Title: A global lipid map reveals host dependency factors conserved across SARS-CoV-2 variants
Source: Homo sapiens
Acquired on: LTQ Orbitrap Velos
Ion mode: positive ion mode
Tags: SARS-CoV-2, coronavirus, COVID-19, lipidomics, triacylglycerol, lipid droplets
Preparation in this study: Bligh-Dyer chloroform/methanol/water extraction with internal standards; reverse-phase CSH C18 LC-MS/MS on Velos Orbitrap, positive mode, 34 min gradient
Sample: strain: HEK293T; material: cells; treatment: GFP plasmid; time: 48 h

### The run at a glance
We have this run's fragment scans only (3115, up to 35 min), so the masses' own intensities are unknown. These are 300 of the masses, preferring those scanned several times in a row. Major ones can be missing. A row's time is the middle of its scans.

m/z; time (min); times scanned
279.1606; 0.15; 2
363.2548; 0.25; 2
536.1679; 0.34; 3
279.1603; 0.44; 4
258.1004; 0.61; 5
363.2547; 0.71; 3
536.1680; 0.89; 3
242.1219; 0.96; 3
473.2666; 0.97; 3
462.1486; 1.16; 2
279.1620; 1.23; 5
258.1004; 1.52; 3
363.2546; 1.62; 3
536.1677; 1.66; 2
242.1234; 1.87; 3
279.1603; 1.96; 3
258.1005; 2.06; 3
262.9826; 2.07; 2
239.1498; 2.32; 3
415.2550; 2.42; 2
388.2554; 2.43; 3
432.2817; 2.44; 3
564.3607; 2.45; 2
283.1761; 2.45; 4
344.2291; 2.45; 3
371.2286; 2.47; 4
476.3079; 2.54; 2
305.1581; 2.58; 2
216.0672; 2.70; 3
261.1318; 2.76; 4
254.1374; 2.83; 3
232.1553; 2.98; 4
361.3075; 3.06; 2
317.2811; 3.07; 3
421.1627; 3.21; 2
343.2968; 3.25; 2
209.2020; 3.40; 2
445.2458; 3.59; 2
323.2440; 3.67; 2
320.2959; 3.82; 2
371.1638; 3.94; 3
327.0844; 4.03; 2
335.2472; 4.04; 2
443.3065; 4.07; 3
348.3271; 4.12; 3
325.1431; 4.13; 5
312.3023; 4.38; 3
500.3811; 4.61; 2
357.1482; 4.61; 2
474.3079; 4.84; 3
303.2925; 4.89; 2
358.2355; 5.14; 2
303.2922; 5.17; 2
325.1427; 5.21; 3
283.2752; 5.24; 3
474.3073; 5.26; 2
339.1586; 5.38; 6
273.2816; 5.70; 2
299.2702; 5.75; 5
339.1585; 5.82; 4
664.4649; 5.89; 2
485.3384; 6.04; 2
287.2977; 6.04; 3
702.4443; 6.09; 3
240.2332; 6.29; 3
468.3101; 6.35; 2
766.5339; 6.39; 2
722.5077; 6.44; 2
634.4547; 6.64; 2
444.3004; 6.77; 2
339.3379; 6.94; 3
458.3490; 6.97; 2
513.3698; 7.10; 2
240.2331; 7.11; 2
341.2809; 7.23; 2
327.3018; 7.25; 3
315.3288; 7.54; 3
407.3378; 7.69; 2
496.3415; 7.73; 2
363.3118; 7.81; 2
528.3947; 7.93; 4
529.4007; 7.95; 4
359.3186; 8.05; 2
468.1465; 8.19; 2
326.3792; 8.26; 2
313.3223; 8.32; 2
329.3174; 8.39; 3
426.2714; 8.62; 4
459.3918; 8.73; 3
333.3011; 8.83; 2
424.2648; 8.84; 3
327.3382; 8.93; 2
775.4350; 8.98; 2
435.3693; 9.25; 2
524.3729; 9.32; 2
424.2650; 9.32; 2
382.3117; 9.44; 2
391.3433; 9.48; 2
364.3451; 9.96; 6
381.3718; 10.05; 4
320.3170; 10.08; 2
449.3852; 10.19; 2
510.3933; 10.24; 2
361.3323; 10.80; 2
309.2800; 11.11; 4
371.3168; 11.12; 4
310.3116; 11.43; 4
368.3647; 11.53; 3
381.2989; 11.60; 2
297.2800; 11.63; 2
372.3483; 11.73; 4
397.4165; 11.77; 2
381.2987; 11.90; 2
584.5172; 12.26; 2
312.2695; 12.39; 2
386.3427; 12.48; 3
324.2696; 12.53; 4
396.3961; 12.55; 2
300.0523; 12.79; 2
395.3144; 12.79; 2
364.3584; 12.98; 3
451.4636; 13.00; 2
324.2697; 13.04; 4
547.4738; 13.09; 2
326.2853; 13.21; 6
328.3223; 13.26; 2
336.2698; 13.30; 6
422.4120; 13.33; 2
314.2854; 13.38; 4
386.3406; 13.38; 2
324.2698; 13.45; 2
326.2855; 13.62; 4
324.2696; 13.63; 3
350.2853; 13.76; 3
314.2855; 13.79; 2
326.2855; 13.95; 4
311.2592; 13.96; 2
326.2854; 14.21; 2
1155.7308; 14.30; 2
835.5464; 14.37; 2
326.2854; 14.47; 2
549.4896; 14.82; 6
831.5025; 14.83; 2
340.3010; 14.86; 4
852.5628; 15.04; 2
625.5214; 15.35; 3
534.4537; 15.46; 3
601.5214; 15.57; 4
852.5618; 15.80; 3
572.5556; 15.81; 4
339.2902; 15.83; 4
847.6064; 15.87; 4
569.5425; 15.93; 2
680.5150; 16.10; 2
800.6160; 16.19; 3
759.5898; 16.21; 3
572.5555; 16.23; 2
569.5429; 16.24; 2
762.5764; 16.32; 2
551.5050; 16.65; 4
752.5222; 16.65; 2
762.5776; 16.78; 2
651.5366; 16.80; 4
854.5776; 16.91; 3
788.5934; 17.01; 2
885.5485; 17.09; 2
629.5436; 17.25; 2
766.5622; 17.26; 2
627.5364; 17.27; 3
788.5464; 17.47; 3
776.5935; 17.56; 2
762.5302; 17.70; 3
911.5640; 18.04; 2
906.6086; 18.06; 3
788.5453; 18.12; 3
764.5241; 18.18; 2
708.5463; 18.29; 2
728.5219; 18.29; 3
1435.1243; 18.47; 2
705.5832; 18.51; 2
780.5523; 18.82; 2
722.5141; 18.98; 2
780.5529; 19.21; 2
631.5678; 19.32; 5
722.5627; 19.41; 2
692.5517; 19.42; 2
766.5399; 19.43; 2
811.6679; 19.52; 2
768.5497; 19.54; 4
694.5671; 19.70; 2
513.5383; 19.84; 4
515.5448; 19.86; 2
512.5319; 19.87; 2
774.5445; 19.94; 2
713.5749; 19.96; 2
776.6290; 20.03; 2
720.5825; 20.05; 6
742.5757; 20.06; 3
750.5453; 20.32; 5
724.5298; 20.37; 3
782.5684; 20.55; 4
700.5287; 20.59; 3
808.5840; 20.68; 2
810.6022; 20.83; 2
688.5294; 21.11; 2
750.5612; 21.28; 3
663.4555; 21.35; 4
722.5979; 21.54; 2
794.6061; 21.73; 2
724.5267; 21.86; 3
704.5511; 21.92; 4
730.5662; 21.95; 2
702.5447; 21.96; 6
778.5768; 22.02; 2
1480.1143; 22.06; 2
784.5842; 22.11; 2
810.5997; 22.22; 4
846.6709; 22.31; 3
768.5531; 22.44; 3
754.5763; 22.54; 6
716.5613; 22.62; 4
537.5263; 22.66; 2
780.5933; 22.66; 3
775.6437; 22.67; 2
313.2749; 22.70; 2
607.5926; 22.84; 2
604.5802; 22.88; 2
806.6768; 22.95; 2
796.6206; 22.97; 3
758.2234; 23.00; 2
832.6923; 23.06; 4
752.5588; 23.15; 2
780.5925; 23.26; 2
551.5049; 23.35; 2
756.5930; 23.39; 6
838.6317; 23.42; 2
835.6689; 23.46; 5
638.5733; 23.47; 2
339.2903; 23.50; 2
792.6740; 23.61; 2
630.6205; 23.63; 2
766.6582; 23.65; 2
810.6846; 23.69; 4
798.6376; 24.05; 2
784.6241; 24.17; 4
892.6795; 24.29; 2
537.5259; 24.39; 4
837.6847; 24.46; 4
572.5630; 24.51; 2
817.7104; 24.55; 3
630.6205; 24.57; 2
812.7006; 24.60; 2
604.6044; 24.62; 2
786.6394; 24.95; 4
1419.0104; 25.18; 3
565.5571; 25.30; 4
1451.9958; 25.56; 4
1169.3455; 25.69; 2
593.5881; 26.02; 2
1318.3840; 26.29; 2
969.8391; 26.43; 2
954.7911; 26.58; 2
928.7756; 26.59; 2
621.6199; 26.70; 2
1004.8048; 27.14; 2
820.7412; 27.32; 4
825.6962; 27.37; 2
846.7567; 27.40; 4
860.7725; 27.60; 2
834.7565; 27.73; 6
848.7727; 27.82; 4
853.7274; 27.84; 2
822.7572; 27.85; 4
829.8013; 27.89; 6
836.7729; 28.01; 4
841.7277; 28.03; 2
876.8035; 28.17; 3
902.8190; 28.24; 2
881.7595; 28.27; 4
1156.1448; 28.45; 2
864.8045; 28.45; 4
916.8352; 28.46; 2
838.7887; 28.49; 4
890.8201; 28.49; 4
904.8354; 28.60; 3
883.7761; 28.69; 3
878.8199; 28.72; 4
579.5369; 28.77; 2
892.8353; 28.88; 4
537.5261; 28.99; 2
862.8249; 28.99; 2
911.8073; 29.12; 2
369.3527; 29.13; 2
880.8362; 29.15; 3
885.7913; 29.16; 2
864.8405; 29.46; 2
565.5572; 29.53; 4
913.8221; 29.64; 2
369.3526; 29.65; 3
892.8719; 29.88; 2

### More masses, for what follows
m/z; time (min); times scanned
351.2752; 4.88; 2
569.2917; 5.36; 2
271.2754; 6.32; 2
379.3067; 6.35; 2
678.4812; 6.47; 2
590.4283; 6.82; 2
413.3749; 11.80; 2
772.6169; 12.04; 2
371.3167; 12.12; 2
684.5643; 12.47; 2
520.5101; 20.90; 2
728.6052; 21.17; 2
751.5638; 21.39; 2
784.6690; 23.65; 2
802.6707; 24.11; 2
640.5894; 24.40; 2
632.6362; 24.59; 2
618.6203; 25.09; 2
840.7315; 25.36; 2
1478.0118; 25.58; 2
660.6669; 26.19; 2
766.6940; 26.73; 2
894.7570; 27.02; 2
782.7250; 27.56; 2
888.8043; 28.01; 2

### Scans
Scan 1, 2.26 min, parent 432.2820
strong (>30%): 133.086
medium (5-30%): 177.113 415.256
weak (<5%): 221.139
Best structure, with high confidence: Nonaethylene glycol, OCCOCCOCCOCCOCCOCCOCCOCCOCCO (C18H38O10, [M+NH4]+). Likely class: Organooxygen compounds.
Peak formulas, by exact mass:
  415.256 = C18H39O10+
  221.139 = C10H21O5+ (*CCOCCOCCOCCOCCO)
  177.113 = C8H17O4+ (*CCOCCOCCOCCO)
  133.086 = C6H13O3+ (*CCOCCOCCO)
Structure candidates for C18H38O10 [M+NH4]+, most likely first:
  Nonaethylene glycol, OCCOCCOCCOCCOCCOCCOCCOCCOCCO 0.92
  none of these 0.08

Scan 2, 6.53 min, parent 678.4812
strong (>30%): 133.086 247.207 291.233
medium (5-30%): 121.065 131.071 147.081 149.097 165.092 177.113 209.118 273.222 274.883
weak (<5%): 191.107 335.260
[M+NH4]+ of C35H64O11; a weak lead is CCCCCCCCCc1ccc(OCCOCCOCCOCCOCCOCCOCCOCCOCCOCCO)cc1 or something close to it. Likely class: Phenol ethers.
Peak formulas, by exact mass:
  335.260 = C21H35O3+
  291.233 = C19H31O2+
  273.222 = C19H29O+
  247.207 = C17H27O+
  209.118 = C12H17O3+
  191.107 = C12H15O2+
  177.113 = C8H17O4+
  165.092 = C10H13O2+
  149.097 = C10H13O+
  147.081 = C10H11O+
  133.086 = C6H13O3+
  131.071 = C6H11O3+
  121.065 = C8H9O+
Structure candidates for C35H64O11 [M+NH4]+, most likely first:
  CCCCCCCCCc1ccc(OCCOCCOCCOCCOCCOCCOCCOCCOCCOCCO)cc1 0.34
  CC(C)CC(C)CC(C)c1ccc(OCCOCCOCCOCCOCCOCCOCCOCCOCCOCCO)cc1 0.06
  CCC(C)CCC(CC)c1ccc(OCCOCCOCCOCCOCCOCCOCCOCCOCCOCCO)cc1 0.06
  CCCCCCC(C)(C)c1ccc(OCCOCCOCCOCCOCCOCCOCCOCCOCCOCCO)cc1 0.04
  CC(C)CCCCCCc1ccc(OCCOCCOCCOCCOCCOCCOCCOCCOCCOCCO)cc1 0.03
  none of these 0.47

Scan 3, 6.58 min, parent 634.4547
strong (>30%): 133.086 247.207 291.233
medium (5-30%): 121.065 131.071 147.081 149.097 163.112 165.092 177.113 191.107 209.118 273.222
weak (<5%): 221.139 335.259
Tentatively Nonoxynol-9, CCCCCCCCCc1ccc(OCCOCCOCCOCCOCCOCCOCCOCCOCCO)cc1 (C33H60O10, [M+NH4]+).
Peak formulas, by exact mass:
  335.259 = C21H35O3+
  291.233 = C19H31O2+
  273.222 = C19H29O+
  247.207 = C17H27O+
  221.139 = C10H21O5+
  209.118 = C12H17O3+
  191.107 = C12H15O2+
  177.113 = C8H17O4+
  165.092 = C10H13O2+
  163.112 = C11H15O+
  149.097 = C10H13O+
  147.081 = C10H11O+
  133.086 = C6H13O3+
  131.071 = C6H11O3+
  121.065 = C8H9O+
Structure candidates for C33H60O10 [M+NH4]+, most likely first:
  Nonoxynol-9, CCCCCCCCCc1ccc(OCCOCCOCCOCCOCCOCCOCCOCCOCCO)cc1 0.52
  CCC(C)CCC(CC)c1ccc(OCCOCCOCCOCCOCCOCCOCCOCCOCCO)cc1 0.07
  CCC(C)CC(C)(CC)c1ccc(OCCOCCOCCOCCOCCOCCOCCOCCOCCO)cc1 0.06
  CCCCCCC(C)(C)c1ccc(OCCOCCOCCOCCOCCOCCOCCOCCOCCO)cc1 0.05
  none of these 0.30

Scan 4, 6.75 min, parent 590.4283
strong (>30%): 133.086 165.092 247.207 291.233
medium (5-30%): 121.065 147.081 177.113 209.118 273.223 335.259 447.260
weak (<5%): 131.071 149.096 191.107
[M+NH4]+ of C31H56O9; a weak lead is CCCCCCCCCc1ccc(OCCOCCOCCOCCOCCOCCOCCOCCO)cc1 or something close to it.
Peak formulas, by exact mass:
  447.260 = C22H39O9+
  291.233 = C19H31O2+
  273.223 = C19H29O+
  247.207 = C17H27O+
  209.118 = C12H17O3+
  191.107 = C12H15O2+
  165.092 = C10H13O2+
  149.096 = C10H13O+
  147.081 = C10H11O+
  131.071 = C6H11O3+
  121.065 = C8H9O+
Structure candidates for C31H56O9 [M+NH4]+, most likely first:
  CCCCCCCCCc1ccc(OCCOCCOCCOCCOCCOCCOCCOCCO)cc1 0.32
  CCCCCCC(C)(C)c1ccc(OCCOCCOCCOCCOCCOCCOCCOCCO)cc1 0.06
  CCC(C)CCC(CC)c1ccc(OCCOCCOCCOCCOCCOCCOCCOCCO)cc1 0.04
  CCCCC(CCCC)c1ccc(OCCOCCOCCOCCOCCOCCOCCOCCO)cc1 0.04
  CCCCCC(C)(CC)c1ccc(OCCOCCOCCOCCOCCOCCOCCOCCO)cc1 0.03
  none of these 0.51

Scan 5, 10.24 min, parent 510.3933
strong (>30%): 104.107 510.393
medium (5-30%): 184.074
Likely the lipid LPC O-18:0 (C26H56NO6P, [M+H]+).
Peak formulas, by exact mass:
  510.393 = C26H57NO6P+ precursor
  184.074 = C5H15NO4P+
  104.107 = C5H14NO+

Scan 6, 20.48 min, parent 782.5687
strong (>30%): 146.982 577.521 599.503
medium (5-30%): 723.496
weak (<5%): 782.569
[M+Na]+ of PC 34:1, C42H82NO8P.
Peak formulas, by exact mass:
  782.569 = C42H82NNaO8P+ precursor
  723.496 = C39H73NaO8P+
  599.503 = C37H68NaO4+
  577.521 = C37H69O4+
  146.982 = C2H5NaO4P+

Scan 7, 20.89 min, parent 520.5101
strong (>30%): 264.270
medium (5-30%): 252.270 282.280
Lipid: Cer 18:1;O2/16:0 (C34H67NO3, [M+H-H2O]+). Double-bond positions are not determined.
Peak formulas, by exact mass:
  282.280 = C18H36NO+
  264.270 = C18H34N+
  252.270 = C17H34N+

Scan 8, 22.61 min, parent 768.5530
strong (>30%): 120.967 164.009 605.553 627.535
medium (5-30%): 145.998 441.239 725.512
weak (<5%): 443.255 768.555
[M+Na]+ of PE 36:1, C41H80NO8P.
Peak formulas, by exact mass:
  768.555 = C41H80NNaO8P+ precursor
  725.512 = C39H75NaO8P+
  627.535 = C39H72NaO4+
  605.553 = C39H73O4+
  443.255 = C21H41NaO6P+
  441.239 = C21H39NaO6P+
  164.009 = C2H8NNaO4P+
  145.998 = C2H6NNaO3P+

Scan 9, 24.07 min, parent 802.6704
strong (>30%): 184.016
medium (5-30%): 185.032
Tentatively the lipid PC O-38:1 (C46H92NO7P, [M+H]+).
Peak formulas, by exact mass:
  184.016 = C7H7NO3P+

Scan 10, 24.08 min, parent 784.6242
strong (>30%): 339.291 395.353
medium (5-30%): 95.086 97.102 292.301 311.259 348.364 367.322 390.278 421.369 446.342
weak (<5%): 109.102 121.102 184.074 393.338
[M+H]+ of PE O-40:3, C45H86NO7P.
Peak formulas, by exact mass:
  446.342 = C24H49NO4P+
  421.369 = C27H49O3+
  395.353 = C25H47O3+
  393.338 = C25H45O3+
  390.278 = C20H41NO4P+
  367.322 = C23H43O3+
  348.364 = C24H46N+
  339.291 = C21H39O3+
  311.259 = C19H35O3+
  292.301 = C20H38N+
  184.074 = C5H15NO4P+
  121.102 = C9H13+
  109.102 = C8H13+
  97.102 = C7H13+
  95.086 = C7H11+

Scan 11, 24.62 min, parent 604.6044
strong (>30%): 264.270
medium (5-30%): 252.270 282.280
Cer 18:1;O2/22:0, C40H79NO3, [M+H-H2O]+; ceramide by its class-specific fragments. Double-bond positions are not determined.
Peak formulas, by exact mass:
  282.280 = C18H36NO+
  264.270 = C18H34N+
  252.270 = C17H34N+

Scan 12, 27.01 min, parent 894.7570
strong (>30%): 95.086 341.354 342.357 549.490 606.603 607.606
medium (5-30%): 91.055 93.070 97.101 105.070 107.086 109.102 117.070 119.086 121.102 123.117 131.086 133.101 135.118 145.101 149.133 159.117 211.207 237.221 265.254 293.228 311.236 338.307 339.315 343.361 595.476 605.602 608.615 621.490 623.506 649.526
triacylglycerol; TG 54:7; C57H96O6; [M+NH4]+. Only the total of carbons and double bonds is known.
Peak formulas, by exact mass:
  623.506 = C41H67O4+
  621.490 = C41H65O4+
  608.615 = C43H78N+
  607.606 = C40H79O3+
  595.476 = C39H63O4+
  549.490 = C35H65O4+
  338.307 = C21H40NO2+
  293.228 = C22H29+
  265.254 = C18H33O+
  237.221 = C16H29O+
  211.207 = C14H27O+
  159.117 = C12H15+
  149.133 = C11H17+
  145.101 = C11H13+
  135.118 = C10H15+
  133.101 = C10H13+
  131.086 = C10H11+
  123.117 = C9H15+
  121.102 = C9H13+
  119.086 = C9H11+
  117.070 = C9H9+
  109.102 = C8H13+
  107.086 = C8H11+
  105.070 = C8H9+
  97.101 = C7H13+
  95.086 = C7H11+
  93.070 = C7H9+
  91.055 = C7H7+

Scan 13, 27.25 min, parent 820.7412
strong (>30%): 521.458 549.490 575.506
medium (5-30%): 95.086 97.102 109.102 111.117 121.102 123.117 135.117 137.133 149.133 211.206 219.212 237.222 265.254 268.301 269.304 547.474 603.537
triacylglycerol; TG 48:2; C51H94O6; [M+NH4]+. Sum composition; the individual chains are not resolved.
Peak formulas, by exact mass:
  603.537 = C39H71O4+
  575.506 = C37H67O4+
  549.490 = C35H65O4+
  547.474 = C35H63O4+
  521.458 = C33H61O4+
  268.301 = C18H38N+
  265.254 = C18H33O+
  237.222 = C16H29O+
  219.212 = C16H27+
  211.206 = C14H27O+
  149.133 = C11H17+
  137.133 = C10H17+
  135.117 = C10H15+
  123.117 = C9H15+
  121.102 = C9H13+
  111.117 = C8H15+
  109.102 = C8H13+
  97.102 = C7H13+
  95.086 = C7H11+

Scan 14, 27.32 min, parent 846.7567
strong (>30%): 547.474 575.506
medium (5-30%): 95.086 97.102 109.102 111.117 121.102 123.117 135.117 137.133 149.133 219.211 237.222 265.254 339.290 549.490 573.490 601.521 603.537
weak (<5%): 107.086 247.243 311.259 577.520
triacylglycerol; TG 50:3; C53H96O6; [M+NH4]+.
Peak formulas, by exact mass:
  603.537 = C39H71O4+
  601.521 = C39H69O4+
  577.520 = C37H69O4+
  575.506 = C37H67O4+
  573.490 = C37H65O4+
  549.490 = C35H65O4+
  547.474 = C35H63O4+
  339.290 = C21H39O3+
  311.259 = C19H35O3+
  265.254 = C18H33O+
  247.243 = C18H31+
  237.222 = C16H29O+
  219.211 = C16H27+
  149.133 = C11H17+
  137.133 = C10H17+
  135.117 = C10H15+
  123.117 = C9H15+
  121.102 = C9H13+
  111.117 = C8H15+
  109.102 = C8H13+
  107.086 = C8H11+
  97.102 = C7H13+
  95.086 = C7H11+

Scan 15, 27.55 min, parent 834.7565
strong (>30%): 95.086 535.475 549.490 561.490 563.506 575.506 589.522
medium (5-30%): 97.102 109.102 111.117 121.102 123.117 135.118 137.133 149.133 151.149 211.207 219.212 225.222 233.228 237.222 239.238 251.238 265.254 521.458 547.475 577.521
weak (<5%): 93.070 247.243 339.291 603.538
Lipid: TG 49:2 (C52H96O6, [M+NH4]+).
Peak formulas, by exact mass:
  603.538 = C39H71O4+
  589.522 = C38H69O4+
  577.521 = C37H69O4+
  575.506 = C37H67O4+
  563.506 = C36H67O4+
  561.490 = C36H65O4+
  549.490 = C35H65O4+
  547.475 = C35H63O4+
  535.475 = C34H63O4+
  521.458 = C33H61O4+
  339.291 = C21H39O3+
  265.254 = C18H33O+
  251.238 = C17H31O+
  247.243 = C18H31+
  239.238 = C16H31O+
  237.222 = C16H29O+
  233.228 = C17H29+
  225.222 = C15H29O+
  219.212 = C16H27+
  211.207 = C14H27O+
  151.149 = C11H19+
  149.133 = C11H17+
  137.133 = C10H17+
  135.118 = C10H15+
  123.117 = C9H15+
  121.102 = C9H13+
  111.117 = C8H15+
  109.102 = C8H13+
  97.102 = C7H13+
  95.086 = C7H11+
  93.070 = C7H9+

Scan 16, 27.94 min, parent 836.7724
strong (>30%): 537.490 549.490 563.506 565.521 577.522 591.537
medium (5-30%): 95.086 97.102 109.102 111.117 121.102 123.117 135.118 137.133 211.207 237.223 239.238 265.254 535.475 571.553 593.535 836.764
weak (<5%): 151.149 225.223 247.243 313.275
Lipid: TG 49:1 (C52H98O6, [M+NH4]+). Only the total of carbons and double bonds is known.
Peak formulas, by exact mass:
  836.764 = C52H102NO6+ precursor
  591.537 = C38H71O4+
  577.522 = C37H69O4+
  565.521 = C36H69O4+
  563.506 = C36H67O4+
  549.490 = C35H65O4+
  537.490 = C34H65O4+
  535.475 = C34H63O4+
  313.275 = C19H37O3+
  265.254 = C18H33O+
  247.243 = C18H31+
  239.238 = C16H31O+
  237.223 = C16H29O+
  225.223 = C15H29O+
  211.207 = C14H27O+
  151.149 = C11H19+
  137.133 = C10H17+
  135.118 = C10H15+
  123.117 = C9H15+
  121.102 = C9H13+
  111.117 = C8H15+
  109.102 = C8H13+
  97.102 = C7H13+
  95.086 = C7H11+

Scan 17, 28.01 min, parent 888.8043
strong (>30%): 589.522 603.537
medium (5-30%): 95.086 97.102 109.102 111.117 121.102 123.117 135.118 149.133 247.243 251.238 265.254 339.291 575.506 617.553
triacylglycerol; TG 53:3; C56H102O6; [M+NH4]+. Only the total of carbons and double bonds is known.
Peak formulas, by exact mass:
  617.553 = C40H73O4+
  603.537 = C39H71O4+
  589.522 = C38H69O4+
  575.506 = C37H67O4+
  339.291 = C21H39O3+
  265.254 = C18H33O+
  251.238 = C17H31O+
  247.243 = C18H31+
  149.133 = C11H17+
  135.118 = C10H15+
  123.117 = C9H15+
  121.102 = C9H13+
  111.117 = C8H15+
  109.102 = C8H13+
  97.102 = C7H13+
  95.086 = C7H11+

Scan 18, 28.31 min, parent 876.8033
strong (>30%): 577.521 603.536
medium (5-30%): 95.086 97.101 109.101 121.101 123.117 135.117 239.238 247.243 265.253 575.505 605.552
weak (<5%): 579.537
triacylglycerol; TG 52:2; C55H102O6; [M+NH4]+.
Peak formulas, by exact mass:
  605.552 = C39H73O4+
  603.536 = C39H71O4+
  579.537 = C37H71O4+
  577.521 = C37H69O4+
  575.505 = C37H67O4+
  265.253 = C18H33O+
  247.243 = C18H31+
  239.238 = C16H31O+
  135.117 = C10H15+
  123.117 = C9H15+
  121.101 = C9H13+
  109.101 = C8H13+
  97.101 = C7H13+
  95.086 = C7H11+

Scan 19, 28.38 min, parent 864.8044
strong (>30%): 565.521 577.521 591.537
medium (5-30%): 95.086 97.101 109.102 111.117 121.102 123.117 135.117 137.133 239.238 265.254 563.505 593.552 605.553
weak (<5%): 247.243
Lipid: TG 51:1 (C54H102O6, [M+NH4]+).
Peak formulas, by exact mass:
  605.553 = C39H73O4+
  593.552 = C38H73O4+
  591.537 = C38H71O4+
  577.521 = C37H69O4+
  565.521 = C36H69O4+
  563.505 = C36H67O4+
  265.254 = C18H33O+
  247.243 = C18H31+
  239.238 = C16H31O+
  137.133 = C10H17+
  135.117 = C10H15+
  123.117 = C9H15+
  121.102 = C9H13+
  111.117 = C8H15+
  109.102 = C8H13+
  97.101 = C7H13+
  95.086 = C7H11+

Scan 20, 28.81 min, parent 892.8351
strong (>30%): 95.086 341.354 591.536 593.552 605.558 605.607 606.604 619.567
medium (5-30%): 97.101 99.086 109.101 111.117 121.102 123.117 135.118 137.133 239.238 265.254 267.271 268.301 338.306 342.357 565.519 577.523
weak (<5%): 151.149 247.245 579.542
[M+NH4]+ of TG 53:1, C56H106O6 (rule-based lipid annotation). Sum composition; the individual chains are not resolved.
Peak formulas, by exact mass:
  619.567 = C40H75O4+
  593.552 = C38H73O4+
  591.536 = C38H71O4+
  577.523 = C37H69O4+
  338.306 = C21H40NO2+
  268.301 = C18H38N+
  265.254 = C18H33O+
  239.238 = C16H31O+
  151.149 = C11H19+
  137.133 = C10H17+
  135.118 = C10H15+
  123.117 = C9H15+
  121.102 = C9H13+
  111.117 = C8H15+
  109.101 = C8H13+
  97.101 = C7H13+
  95.086 = C7H11+

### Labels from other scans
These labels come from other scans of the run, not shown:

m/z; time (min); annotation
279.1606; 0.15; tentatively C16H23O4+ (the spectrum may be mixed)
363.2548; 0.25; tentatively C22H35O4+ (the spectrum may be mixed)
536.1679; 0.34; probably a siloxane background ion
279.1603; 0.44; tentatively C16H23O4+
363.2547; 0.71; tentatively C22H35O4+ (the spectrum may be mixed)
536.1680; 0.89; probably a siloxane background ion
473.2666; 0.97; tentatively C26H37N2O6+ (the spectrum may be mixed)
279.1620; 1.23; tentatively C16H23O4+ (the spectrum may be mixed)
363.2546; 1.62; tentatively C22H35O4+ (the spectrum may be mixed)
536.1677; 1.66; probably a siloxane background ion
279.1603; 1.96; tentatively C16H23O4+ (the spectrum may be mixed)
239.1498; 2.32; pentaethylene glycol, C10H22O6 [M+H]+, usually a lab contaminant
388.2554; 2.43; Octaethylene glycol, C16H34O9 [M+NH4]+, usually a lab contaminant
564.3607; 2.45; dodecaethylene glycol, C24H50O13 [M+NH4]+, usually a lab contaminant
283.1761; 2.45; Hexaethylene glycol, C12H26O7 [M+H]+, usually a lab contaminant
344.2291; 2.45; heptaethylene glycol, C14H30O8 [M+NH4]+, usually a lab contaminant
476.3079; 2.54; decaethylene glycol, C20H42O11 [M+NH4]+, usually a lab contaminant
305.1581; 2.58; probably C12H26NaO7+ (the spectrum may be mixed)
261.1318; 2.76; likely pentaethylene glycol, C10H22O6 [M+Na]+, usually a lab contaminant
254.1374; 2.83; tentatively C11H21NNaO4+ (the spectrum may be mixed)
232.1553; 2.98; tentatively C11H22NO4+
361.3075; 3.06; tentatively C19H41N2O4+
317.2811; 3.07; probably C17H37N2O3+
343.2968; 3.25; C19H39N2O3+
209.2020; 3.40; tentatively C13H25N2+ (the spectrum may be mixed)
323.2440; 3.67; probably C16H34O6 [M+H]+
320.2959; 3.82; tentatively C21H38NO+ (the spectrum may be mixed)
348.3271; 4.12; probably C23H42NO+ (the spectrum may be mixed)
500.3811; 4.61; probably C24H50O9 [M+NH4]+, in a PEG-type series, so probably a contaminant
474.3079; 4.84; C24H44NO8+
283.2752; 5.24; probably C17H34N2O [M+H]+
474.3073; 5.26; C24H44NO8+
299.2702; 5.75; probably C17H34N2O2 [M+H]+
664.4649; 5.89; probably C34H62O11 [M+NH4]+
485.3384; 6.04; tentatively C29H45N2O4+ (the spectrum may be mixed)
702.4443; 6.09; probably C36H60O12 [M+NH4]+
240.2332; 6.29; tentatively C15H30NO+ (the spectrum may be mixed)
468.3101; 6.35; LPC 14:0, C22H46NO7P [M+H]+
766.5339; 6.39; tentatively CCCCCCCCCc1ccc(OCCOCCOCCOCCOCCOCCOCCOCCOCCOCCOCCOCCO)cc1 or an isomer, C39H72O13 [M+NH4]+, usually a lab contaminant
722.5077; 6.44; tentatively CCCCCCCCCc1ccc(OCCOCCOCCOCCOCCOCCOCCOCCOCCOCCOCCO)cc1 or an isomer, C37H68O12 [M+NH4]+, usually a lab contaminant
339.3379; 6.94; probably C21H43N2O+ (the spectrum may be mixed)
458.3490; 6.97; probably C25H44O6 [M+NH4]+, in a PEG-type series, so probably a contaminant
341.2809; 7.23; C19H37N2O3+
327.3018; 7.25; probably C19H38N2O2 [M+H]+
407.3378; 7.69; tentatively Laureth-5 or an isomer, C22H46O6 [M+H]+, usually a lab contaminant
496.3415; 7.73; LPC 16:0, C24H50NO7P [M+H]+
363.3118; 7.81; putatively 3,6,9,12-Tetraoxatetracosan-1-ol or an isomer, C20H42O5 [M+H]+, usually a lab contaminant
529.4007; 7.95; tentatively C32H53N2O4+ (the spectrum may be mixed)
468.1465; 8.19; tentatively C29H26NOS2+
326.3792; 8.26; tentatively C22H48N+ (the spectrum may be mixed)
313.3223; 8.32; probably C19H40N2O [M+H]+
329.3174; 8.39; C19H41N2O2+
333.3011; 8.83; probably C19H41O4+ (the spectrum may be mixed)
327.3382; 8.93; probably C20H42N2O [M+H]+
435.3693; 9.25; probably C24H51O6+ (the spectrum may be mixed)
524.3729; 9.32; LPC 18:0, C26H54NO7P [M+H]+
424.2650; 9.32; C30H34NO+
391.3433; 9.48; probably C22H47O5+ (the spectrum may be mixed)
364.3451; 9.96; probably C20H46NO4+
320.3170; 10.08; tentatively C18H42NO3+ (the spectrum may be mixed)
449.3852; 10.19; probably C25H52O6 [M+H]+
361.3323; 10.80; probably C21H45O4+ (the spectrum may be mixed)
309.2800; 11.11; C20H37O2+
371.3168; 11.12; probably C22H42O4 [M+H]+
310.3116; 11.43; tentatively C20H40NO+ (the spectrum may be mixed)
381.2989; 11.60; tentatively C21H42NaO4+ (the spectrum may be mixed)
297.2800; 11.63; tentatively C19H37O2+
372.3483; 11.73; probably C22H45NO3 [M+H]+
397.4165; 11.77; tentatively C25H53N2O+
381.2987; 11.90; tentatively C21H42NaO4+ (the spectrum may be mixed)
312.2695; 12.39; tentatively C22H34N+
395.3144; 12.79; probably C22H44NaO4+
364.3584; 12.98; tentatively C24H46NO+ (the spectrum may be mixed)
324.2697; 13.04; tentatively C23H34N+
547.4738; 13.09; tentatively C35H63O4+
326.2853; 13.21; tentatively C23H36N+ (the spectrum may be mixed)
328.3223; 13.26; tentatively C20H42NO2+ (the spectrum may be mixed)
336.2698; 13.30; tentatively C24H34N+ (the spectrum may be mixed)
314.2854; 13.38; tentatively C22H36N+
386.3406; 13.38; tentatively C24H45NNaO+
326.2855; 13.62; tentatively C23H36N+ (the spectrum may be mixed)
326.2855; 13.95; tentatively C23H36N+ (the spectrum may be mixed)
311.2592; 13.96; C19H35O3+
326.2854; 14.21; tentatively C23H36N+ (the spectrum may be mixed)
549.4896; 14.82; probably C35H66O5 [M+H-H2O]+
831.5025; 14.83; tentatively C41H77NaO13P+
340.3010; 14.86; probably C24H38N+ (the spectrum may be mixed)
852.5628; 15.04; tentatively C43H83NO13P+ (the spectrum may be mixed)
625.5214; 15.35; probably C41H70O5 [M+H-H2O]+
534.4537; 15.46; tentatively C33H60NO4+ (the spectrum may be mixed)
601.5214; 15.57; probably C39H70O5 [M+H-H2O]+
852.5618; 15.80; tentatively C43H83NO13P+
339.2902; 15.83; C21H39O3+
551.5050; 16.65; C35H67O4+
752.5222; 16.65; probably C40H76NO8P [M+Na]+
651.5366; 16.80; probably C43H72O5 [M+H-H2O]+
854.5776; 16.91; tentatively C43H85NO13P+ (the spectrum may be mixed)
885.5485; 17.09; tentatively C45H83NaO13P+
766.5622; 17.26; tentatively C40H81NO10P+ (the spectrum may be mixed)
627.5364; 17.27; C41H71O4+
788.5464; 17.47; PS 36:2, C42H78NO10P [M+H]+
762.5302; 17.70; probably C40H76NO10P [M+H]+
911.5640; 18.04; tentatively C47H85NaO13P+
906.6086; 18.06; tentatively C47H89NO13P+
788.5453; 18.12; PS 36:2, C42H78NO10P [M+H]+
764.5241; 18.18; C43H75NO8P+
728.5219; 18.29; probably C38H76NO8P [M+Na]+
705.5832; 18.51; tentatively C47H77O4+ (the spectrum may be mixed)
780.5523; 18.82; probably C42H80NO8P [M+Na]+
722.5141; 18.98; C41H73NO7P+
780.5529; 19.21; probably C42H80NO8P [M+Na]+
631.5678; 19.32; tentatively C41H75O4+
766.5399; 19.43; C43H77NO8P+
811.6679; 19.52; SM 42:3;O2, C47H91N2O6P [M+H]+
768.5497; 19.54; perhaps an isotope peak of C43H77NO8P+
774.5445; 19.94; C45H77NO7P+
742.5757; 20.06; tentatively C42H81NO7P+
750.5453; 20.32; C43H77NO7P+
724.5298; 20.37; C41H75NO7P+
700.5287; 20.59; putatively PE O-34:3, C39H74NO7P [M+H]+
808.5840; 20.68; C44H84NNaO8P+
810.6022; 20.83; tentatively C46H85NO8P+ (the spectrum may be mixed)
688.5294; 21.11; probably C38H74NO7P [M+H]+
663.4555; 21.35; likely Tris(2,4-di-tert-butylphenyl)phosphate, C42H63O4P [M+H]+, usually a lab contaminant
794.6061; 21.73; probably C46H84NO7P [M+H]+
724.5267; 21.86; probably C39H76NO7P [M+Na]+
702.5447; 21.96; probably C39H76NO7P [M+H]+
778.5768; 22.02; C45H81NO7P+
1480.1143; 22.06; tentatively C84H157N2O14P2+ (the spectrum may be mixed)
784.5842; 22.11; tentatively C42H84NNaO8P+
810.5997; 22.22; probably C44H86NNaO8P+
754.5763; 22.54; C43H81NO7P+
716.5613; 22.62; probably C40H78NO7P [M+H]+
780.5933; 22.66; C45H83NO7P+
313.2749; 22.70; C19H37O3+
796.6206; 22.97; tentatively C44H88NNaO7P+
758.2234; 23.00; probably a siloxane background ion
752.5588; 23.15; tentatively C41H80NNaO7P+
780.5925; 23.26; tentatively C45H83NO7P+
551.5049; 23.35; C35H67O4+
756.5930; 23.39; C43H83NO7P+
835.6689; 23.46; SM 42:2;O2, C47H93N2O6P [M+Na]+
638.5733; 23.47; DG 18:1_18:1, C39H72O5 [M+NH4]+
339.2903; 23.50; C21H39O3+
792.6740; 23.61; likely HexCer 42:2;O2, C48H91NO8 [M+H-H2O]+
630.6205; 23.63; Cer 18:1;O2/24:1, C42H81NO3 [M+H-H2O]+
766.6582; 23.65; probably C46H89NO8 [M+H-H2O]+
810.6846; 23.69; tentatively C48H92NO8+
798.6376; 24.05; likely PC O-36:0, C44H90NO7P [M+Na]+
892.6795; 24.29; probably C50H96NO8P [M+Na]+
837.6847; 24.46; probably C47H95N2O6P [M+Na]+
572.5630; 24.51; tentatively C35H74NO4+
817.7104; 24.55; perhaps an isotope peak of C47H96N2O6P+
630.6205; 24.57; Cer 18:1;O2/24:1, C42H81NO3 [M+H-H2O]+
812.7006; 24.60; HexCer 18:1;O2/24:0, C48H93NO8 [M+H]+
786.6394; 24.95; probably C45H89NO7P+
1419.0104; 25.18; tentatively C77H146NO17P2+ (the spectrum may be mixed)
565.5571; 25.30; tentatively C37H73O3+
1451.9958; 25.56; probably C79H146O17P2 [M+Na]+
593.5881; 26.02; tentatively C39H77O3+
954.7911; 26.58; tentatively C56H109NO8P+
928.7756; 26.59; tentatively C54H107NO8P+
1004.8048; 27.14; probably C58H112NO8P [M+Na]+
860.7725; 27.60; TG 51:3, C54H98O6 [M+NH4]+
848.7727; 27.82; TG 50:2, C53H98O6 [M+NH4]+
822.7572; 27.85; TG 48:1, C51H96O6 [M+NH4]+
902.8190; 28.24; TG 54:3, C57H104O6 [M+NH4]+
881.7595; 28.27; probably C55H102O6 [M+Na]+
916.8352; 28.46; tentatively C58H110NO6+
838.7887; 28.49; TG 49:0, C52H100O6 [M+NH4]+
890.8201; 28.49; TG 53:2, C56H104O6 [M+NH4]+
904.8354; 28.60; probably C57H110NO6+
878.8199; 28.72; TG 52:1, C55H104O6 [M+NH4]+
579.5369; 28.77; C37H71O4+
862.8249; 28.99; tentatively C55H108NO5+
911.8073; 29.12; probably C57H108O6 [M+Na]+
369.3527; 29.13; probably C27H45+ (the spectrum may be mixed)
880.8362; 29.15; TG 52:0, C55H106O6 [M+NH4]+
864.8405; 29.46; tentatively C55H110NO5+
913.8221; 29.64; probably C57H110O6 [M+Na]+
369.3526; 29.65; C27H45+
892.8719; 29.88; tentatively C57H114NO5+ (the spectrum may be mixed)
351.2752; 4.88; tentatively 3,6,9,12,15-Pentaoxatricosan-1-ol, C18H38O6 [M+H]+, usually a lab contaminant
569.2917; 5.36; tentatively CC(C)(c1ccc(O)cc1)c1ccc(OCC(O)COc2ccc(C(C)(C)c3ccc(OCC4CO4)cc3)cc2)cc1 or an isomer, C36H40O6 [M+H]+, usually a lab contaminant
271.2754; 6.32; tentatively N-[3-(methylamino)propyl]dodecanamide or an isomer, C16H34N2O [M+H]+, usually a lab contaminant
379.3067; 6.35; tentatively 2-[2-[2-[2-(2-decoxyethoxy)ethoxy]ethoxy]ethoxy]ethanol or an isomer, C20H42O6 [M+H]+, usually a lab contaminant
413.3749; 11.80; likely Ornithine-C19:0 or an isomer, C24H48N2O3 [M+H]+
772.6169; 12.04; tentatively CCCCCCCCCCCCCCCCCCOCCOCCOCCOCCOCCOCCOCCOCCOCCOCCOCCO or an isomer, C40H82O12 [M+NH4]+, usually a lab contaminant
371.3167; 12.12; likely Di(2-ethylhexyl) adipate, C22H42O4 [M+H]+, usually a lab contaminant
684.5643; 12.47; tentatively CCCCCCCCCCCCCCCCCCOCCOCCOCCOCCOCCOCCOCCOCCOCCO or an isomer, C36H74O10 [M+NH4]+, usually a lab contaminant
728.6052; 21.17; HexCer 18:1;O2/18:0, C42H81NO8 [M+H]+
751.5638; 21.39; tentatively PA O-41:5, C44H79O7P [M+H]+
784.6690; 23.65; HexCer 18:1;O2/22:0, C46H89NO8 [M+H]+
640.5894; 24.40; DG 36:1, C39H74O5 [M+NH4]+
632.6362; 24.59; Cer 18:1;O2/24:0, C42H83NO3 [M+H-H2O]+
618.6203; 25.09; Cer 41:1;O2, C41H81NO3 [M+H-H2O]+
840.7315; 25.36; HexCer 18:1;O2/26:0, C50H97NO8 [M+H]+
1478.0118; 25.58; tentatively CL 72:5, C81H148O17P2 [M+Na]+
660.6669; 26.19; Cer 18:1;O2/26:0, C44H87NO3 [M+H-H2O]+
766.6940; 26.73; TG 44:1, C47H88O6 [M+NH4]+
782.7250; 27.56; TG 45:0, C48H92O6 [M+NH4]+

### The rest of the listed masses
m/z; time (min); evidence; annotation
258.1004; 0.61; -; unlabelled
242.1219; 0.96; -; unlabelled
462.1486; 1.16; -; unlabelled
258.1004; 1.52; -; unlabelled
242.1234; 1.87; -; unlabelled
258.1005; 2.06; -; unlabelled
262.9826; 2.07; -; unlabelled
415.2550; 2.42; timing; probably [M+H]+ of the molecule that gives 432.2817 (Nonaethylene glycol), usually a lab contaminant
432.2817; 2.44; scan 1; Nonaethylene glycol, C18H38O10 [M+NH4]+, usually a lab contaminant
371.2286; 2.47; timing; probably [M+H]+ of the molecule that gives 388.2554 (Octaethylene glycol), usually a lab contaminant
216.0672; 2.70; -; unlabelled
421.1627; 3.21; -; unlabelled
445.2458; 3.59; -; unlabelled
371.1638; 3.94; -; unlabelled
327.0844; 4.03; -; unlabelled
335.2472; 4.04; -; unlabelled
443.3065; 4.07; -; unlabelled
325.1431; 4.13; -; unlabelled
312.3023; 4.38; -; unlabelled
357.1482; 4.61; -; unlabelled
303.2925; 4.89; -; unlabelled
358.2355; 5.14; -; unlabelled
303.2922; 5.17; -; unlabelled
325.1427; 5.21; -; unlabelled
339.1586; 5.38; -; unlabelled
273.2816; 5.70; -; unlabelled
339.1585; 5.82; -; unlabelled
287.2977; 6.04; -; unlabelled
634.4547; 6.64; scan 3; tentatively Nonoxynol-9, C33H60O10 [M+NH4]+, usually a lab contaminant
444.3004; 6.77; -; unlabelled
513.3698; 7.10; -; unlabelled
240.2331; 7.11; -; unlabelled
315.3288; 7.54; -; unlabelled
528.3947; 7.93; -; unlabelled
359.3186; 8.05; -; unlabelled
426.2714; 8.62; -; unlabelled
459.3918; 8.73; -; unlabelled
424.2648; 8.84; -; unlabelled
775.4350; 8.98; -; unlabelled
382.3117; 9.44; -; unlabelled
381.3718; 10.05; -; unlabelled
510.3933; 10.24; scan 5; likely LPC O-18:0, C26H56NO6P [M+H]+
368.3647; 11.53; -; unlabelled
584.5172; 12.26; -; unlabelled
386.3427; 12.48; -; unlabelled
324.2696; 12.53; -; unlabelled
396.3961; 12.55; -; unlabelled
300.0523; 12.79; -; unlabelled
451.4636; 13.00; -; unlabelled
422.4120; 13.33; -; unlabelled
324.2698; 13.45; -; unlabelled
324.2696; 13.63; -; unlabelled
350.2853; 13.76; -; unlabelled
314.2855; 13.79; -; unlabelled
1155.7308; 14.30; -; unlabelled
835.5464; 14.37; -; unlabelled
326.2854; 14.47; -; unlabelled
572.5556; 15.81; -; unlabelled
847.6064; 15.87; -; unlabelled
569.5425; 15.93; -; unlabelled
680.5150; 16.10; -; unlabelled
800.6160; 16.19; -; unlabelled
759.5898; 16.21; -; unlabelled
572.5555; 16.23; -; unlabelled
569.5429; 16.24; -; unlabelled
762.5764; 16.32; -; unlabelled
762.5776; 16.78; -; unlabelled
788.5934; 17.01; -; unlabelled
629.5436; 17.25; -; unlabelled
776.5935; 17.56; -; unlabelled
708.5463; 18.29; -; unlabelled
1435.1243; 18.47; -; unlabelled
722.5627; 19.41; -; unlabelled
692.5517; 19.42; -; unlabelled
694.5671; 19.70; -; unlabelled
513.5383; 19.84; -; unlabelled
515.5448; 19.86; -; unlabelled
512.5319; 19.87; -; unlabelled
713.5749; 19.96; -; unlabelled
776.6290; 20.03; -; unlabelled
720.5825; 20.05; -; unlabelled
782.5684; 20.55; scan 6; PC 34:1, C42H82NO8P [M+Na]+
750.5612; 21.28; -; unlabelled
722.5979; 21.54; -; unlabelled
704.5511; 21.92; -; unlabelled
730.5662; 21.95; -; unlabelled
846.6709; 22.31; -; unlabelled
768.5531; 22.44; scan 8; PE 36:1, C41H80NO8P [M+Na]+
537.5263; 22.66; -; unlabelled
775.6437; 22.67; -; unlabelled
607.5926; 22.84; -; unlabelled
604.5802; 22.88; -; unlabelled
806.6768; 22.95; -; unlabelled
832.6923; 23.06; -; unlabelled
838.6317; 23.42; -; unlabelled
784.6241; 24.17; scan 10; PE O-40:3, C45H86NO7P [M+H]+
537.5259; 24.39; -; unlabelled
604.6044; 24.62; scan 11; Cer 18:1;O2/22:0, C40H79NO3 [M+H-H2O]+
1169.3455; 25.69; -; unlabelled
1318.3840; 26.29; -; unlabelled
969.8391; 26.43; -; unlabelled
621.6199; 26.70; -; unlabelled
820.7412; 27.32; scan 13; TG 48:2, C51H94O6 [M+NH4]+
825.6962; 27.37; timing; probably [M+Na]+ of the molecule that gives 820.7412 (TG 48:2)
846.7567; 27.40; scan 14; TG 50:3, C53H96O6 [M+NH4]+
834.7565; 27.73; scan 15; TG 49:2, C52H96O6 [M+NH4]+
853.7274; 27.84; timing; probably [M+Na]+ of the molecule that gives 848.7727 (TG 50:2)
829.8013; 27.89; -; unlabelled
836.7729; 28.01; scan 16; TG 49:1, C52H98O6 [M+NH4]+
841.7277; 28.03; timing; probably [M+Na]+ of the molecule that gives 836.7729 (TG 49:1)
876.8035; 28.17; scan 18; TG 52:2, C55H102O6 [M+NH4]+
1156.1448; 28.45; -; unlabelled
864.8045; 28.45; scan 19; TG 51:1, C54H102O6 [M+NH4]+
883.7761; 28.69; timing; probably [M+Na]+ of the molecule that gives 878.8199 (TG 52:1)
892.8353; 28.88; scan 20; TG 53:1, C56H106O6 [M+NH4]+
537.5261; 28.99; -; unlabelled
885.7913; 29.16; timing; probably [M+Na]+ of the molecule that gives 880.8362 (TG 52:0)
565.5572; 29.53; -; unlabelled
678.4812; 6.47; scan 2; tentatively CCCCCCCCCc1ccc(OCCOCCOCCOCCOCCOCCOCCOCCOCCOCCO)cc1 or an isomer, C35H64O11 [M+NH4]+, usually a lab contaminant
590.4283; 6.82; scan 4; tentatively CCCCCCCCCc1ccc(OCCOCCOCCOCCOCCOCCOCCOCCO)cc1 or an isomer, C31H56O9 [M+NH4]+, usually a lab contaminant
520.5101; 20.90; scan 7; Cer 18:1;O2/16:0, C34H67NO3 [M+H-H2O]+
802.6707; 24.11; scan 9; tentatively PC O-38:1, C46H92NO7P [M+H]+
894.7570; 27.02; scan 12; TG 54:7, C57H96O6 [M+NH4]+
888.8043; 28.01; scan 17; TG 53:3, C56H102O6 [M+NH4]+

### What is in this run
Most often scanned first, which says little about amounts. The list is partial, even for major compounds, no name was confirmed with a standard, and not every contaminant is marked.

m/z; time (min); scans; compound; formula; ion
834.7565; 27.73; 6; TG 49:2; C52H96O6; [M+NH4]+
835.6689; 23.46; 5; SM 42:2;O2; C47H93N2O6P; [M+Na]+
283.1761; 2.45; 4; Hexaethylene glycol, usually a lab contaminant; C12H26O7; [M+H]+
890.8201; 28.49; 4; TG 53:2; C56H104O6; [M+NH4]+
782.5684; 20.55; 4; PC 34:1; C42H82NO8P; [M+Na]+
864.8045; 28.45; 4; TG 51:1; C54H102O6; [M+NH4]+
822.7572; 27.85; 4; TG 48:1; C51H96O6; [M+NH4]+
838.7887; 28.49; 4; TG 49:0; C52H100O6; [M+NH4]+
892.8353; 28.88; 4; TG 53:1; C56H106O6; [M+NH4]+
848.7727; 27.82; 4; TG 50:2; C53H98O6; [M+NH4]+
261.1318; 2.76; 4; likely pentaethylene glycol, usually a lab contaminant; C10H22O6; [M+Na]+
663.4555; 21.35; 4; likely Tris(2,4-di-tert-butylphenyl)phosphate, usually a lab contaminant; C42H63O4P; [M+H]+
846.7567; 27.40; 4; TG 50:3; C53H96O6; [M+NH4]+
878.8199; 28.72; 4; TG 52:1; C55H104O6; [M+NH4]+
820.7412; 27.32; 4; TG 48:2; C51H94O6; [M+NH4]+
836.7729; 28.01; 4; TG 49:1; C52H98O6; [M+NH4]+
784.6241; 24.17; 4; PE O-40:3; C45H86NO7P; [M+H]+
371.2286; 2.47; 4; Octaethylene glycol, usually a lab contaminant; C16H34O9; probably [M+H]+
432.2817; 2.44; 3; Nonaethylene glycol, usually a lab contaminant; C18H38O10; [M+NH4]+
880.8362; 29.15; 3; TG 52:0; C55H106O6; [M+NH4]+
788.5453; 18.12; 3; PS 36:2; C42H78NO10P; [M+H]+
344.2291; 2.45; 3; heptaethylene glycol, usually a lab contaminant; C14H30O8; [M+NH4]+
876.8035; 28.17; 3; TG 52:2; C55H102O6; [M+NH4]+
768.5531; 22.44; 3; PE 36:1; C41H80NO8P; [M+Na]+
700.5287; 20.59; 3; putatively PE O-34:3; C39H74NO7P; [M+H]+
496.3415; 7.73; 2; LPC 16:0; C24H50NO7P; [M+H]+
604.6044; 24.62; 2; Cer 18:1;O2/22:0; C40H79NO3; [M+H-H2O]+
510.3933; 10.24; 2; likely LPC O-18:0; C26H56NO6P; [M+H]+
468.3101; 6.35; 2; LPC 14:0; C22H46NO7P; [M+H]+
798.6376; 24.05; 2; likely PC O-36:0; C44H90NO7P; [M+Na]+
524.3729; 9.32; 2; LPC 18:0; C26H54NO7P; [M+H]+
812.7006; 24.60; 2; HexCer 18:1;O2/24:0; C48H93NO8; [M+H]+
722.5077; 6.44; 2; tentatively CCCCCCCCCc1ccc(OCCOCCOCCOCCOCCOCCOCCOCCOCCOCCOCCO)cc1 or an isomer, usually a lab contaminant; C37H68O12; [M+NH4]+
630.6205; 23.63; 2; Cer 18:1;O2/24:1; C42H81NO3; [M+H-H2O]+
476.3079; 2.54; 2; decaethylene glycol, usually a lab contaminant; C20H42O11; [M+NH4]+
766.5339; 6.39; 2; tentatively CCCCCCCCCc1ccc(OCCOCCOCCOCCOCCOCCOCCOCCOCCOCCOCCOCCO)cc1 or an isomer, usually a lab contaminant; C39H72O13; [M+NH4]+
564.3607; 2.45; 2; dodecaethylene glycol, usually a lab contaminant; C24H50O13; [M+NH4]+
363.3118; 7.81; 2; putatively 3,6,9,12-Tetraoxatetracosan-1-ol or an isomer, usually a lab contaminant; C20H42O5; [M+H]+
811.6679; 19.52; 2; SM 42:3;O2; C47H91N2O6P; [M+H]+
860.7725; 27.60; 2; TG 51:3; C54H98O6; [M+NH4]+
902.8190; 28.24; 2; TG 54:3; C57H104O6; [M+NH4]+
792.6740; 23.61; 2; likely HexCer 42:2;O2; C48H91NO8; [M+H-H2O]+
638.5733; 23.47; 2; DG 18:1_18:1; C39H72O5; [M+NH4]+
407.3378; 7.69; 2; tentatively Laureth-5 or an isomer, usually a lab contaminant; C22H46O6; [M+H]+
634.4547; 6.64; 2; tentatively Nonoxynol-9, usually a lab contaminant; C33H60O10; [M+NH4]+
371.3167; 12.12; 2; likely Di(2-ethylhexyl) adipate, usually a lab contaminant; C22H42O4; [M+H]+
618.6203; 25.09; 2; Cer 41:1;O2; C41H81NO3; [M+H-H2O]+
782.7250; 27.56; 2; TG 45:0; C48H92O6; [M+NH4]+
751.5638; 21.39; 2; tentatively PA O-41:5; C44H79O7P; [M+H]+
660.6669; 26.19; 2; Cer 18:1;O2/26:0; C44H87NO3; [M+H-H2O]+
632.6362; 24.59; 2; Cer 18:1;O2/24:0; C42H83NO3; [M+H-H2O]+
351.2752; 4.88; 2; tentatively 3,6,9,12,15-Pentaoxatricosan-1-ol, usually a lab contaminant; C18H38O6; [M+H]+
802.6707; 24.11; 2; tentatively PC O-38:1; C46H92NO7P; [M+H]+
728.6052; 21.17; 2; HexCer 18:1;O2/18:0; C42H81NO8; [M+H]+
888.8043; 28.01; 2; TG 53:3; C56H102O6; [M+NH4]+
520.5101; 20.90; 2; Cer 18:1;O2/16:0; C34H67NO3; [M+H-H2O]+
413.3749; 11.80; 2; likely Ornithine-C19:0 or an isomer; C24H48N2O3; [M+H]+
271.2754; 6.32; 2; tentatively N-[3-(methylamino)propyl]dodecanamide or an isomer, usually a lab contaminant; C16H34N2O; [M+H]+
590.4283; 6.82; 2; tentatively CCCCCCCCCc1ccc(OCCOCCOCCOCCOCCOCCOCCOCCO)cc1 or an isomer, usually a lab contaminant; C31H56O9; [M+NH4]+
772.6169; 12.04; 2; tentatively CCCCCCCCCCCCCCCCCCOCCOCCOCCOCCOCCOCCOCCOCCOCCOCCOCCO or an isomer, usually a lab contaminant; C40H82O12; [M+NH4]+
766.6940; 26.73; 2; TG 44:1; C47H88O6; [M+NH4]+
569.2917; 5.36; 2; tentatively CC(C)(c1ccc(O)cc1)c1ccc(OCC(O)COc2ccc(C(C)(C)c3ccc(OCC4CO4)cc3)cc2)cc1 or an isomer, usually a lab contaminant; C36H40O6; [M+H]+
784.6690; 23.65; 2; HexCer 18:1;O2/22:0; C46H89NO8; [M+H]+
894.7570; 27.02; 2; TG 54:7; C57H96O6; [M+NH4]+
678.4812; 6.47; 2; tentatively CCCCCCCCCc1ccc(OCCOCCOCCOCCOCCOCCOCCOCCOCCOCCO)cc1 or an isomer, usually a lab contaminant; C35H64O11; [M+NH4]+
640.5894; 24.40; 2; DG 36:1; C39H74O5; [M+NH4]+
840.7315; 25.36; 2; HexCer 18:1;O2/26:0; C50H97NO8; [M+H]+
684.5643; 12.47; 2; tentatively CCCCCCCCCCCCCCCCCCOCCOCCOCCOCCOCCOCCOCCOCCOCCO or an isomer, usually a lab contaminant; C36H74O10; [M+NH4]+
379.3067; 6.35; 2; tentatively 2-[2-[2-[2-(2-decoxyethoxy)ethoxy]ethoxy]ethoxy]ethanol or an isomer, usually a lab contaminant; C20H42O6; [M+H]+
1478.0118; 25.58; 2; tentatively CL 72:5; C81H148O17P2; [M+Na]+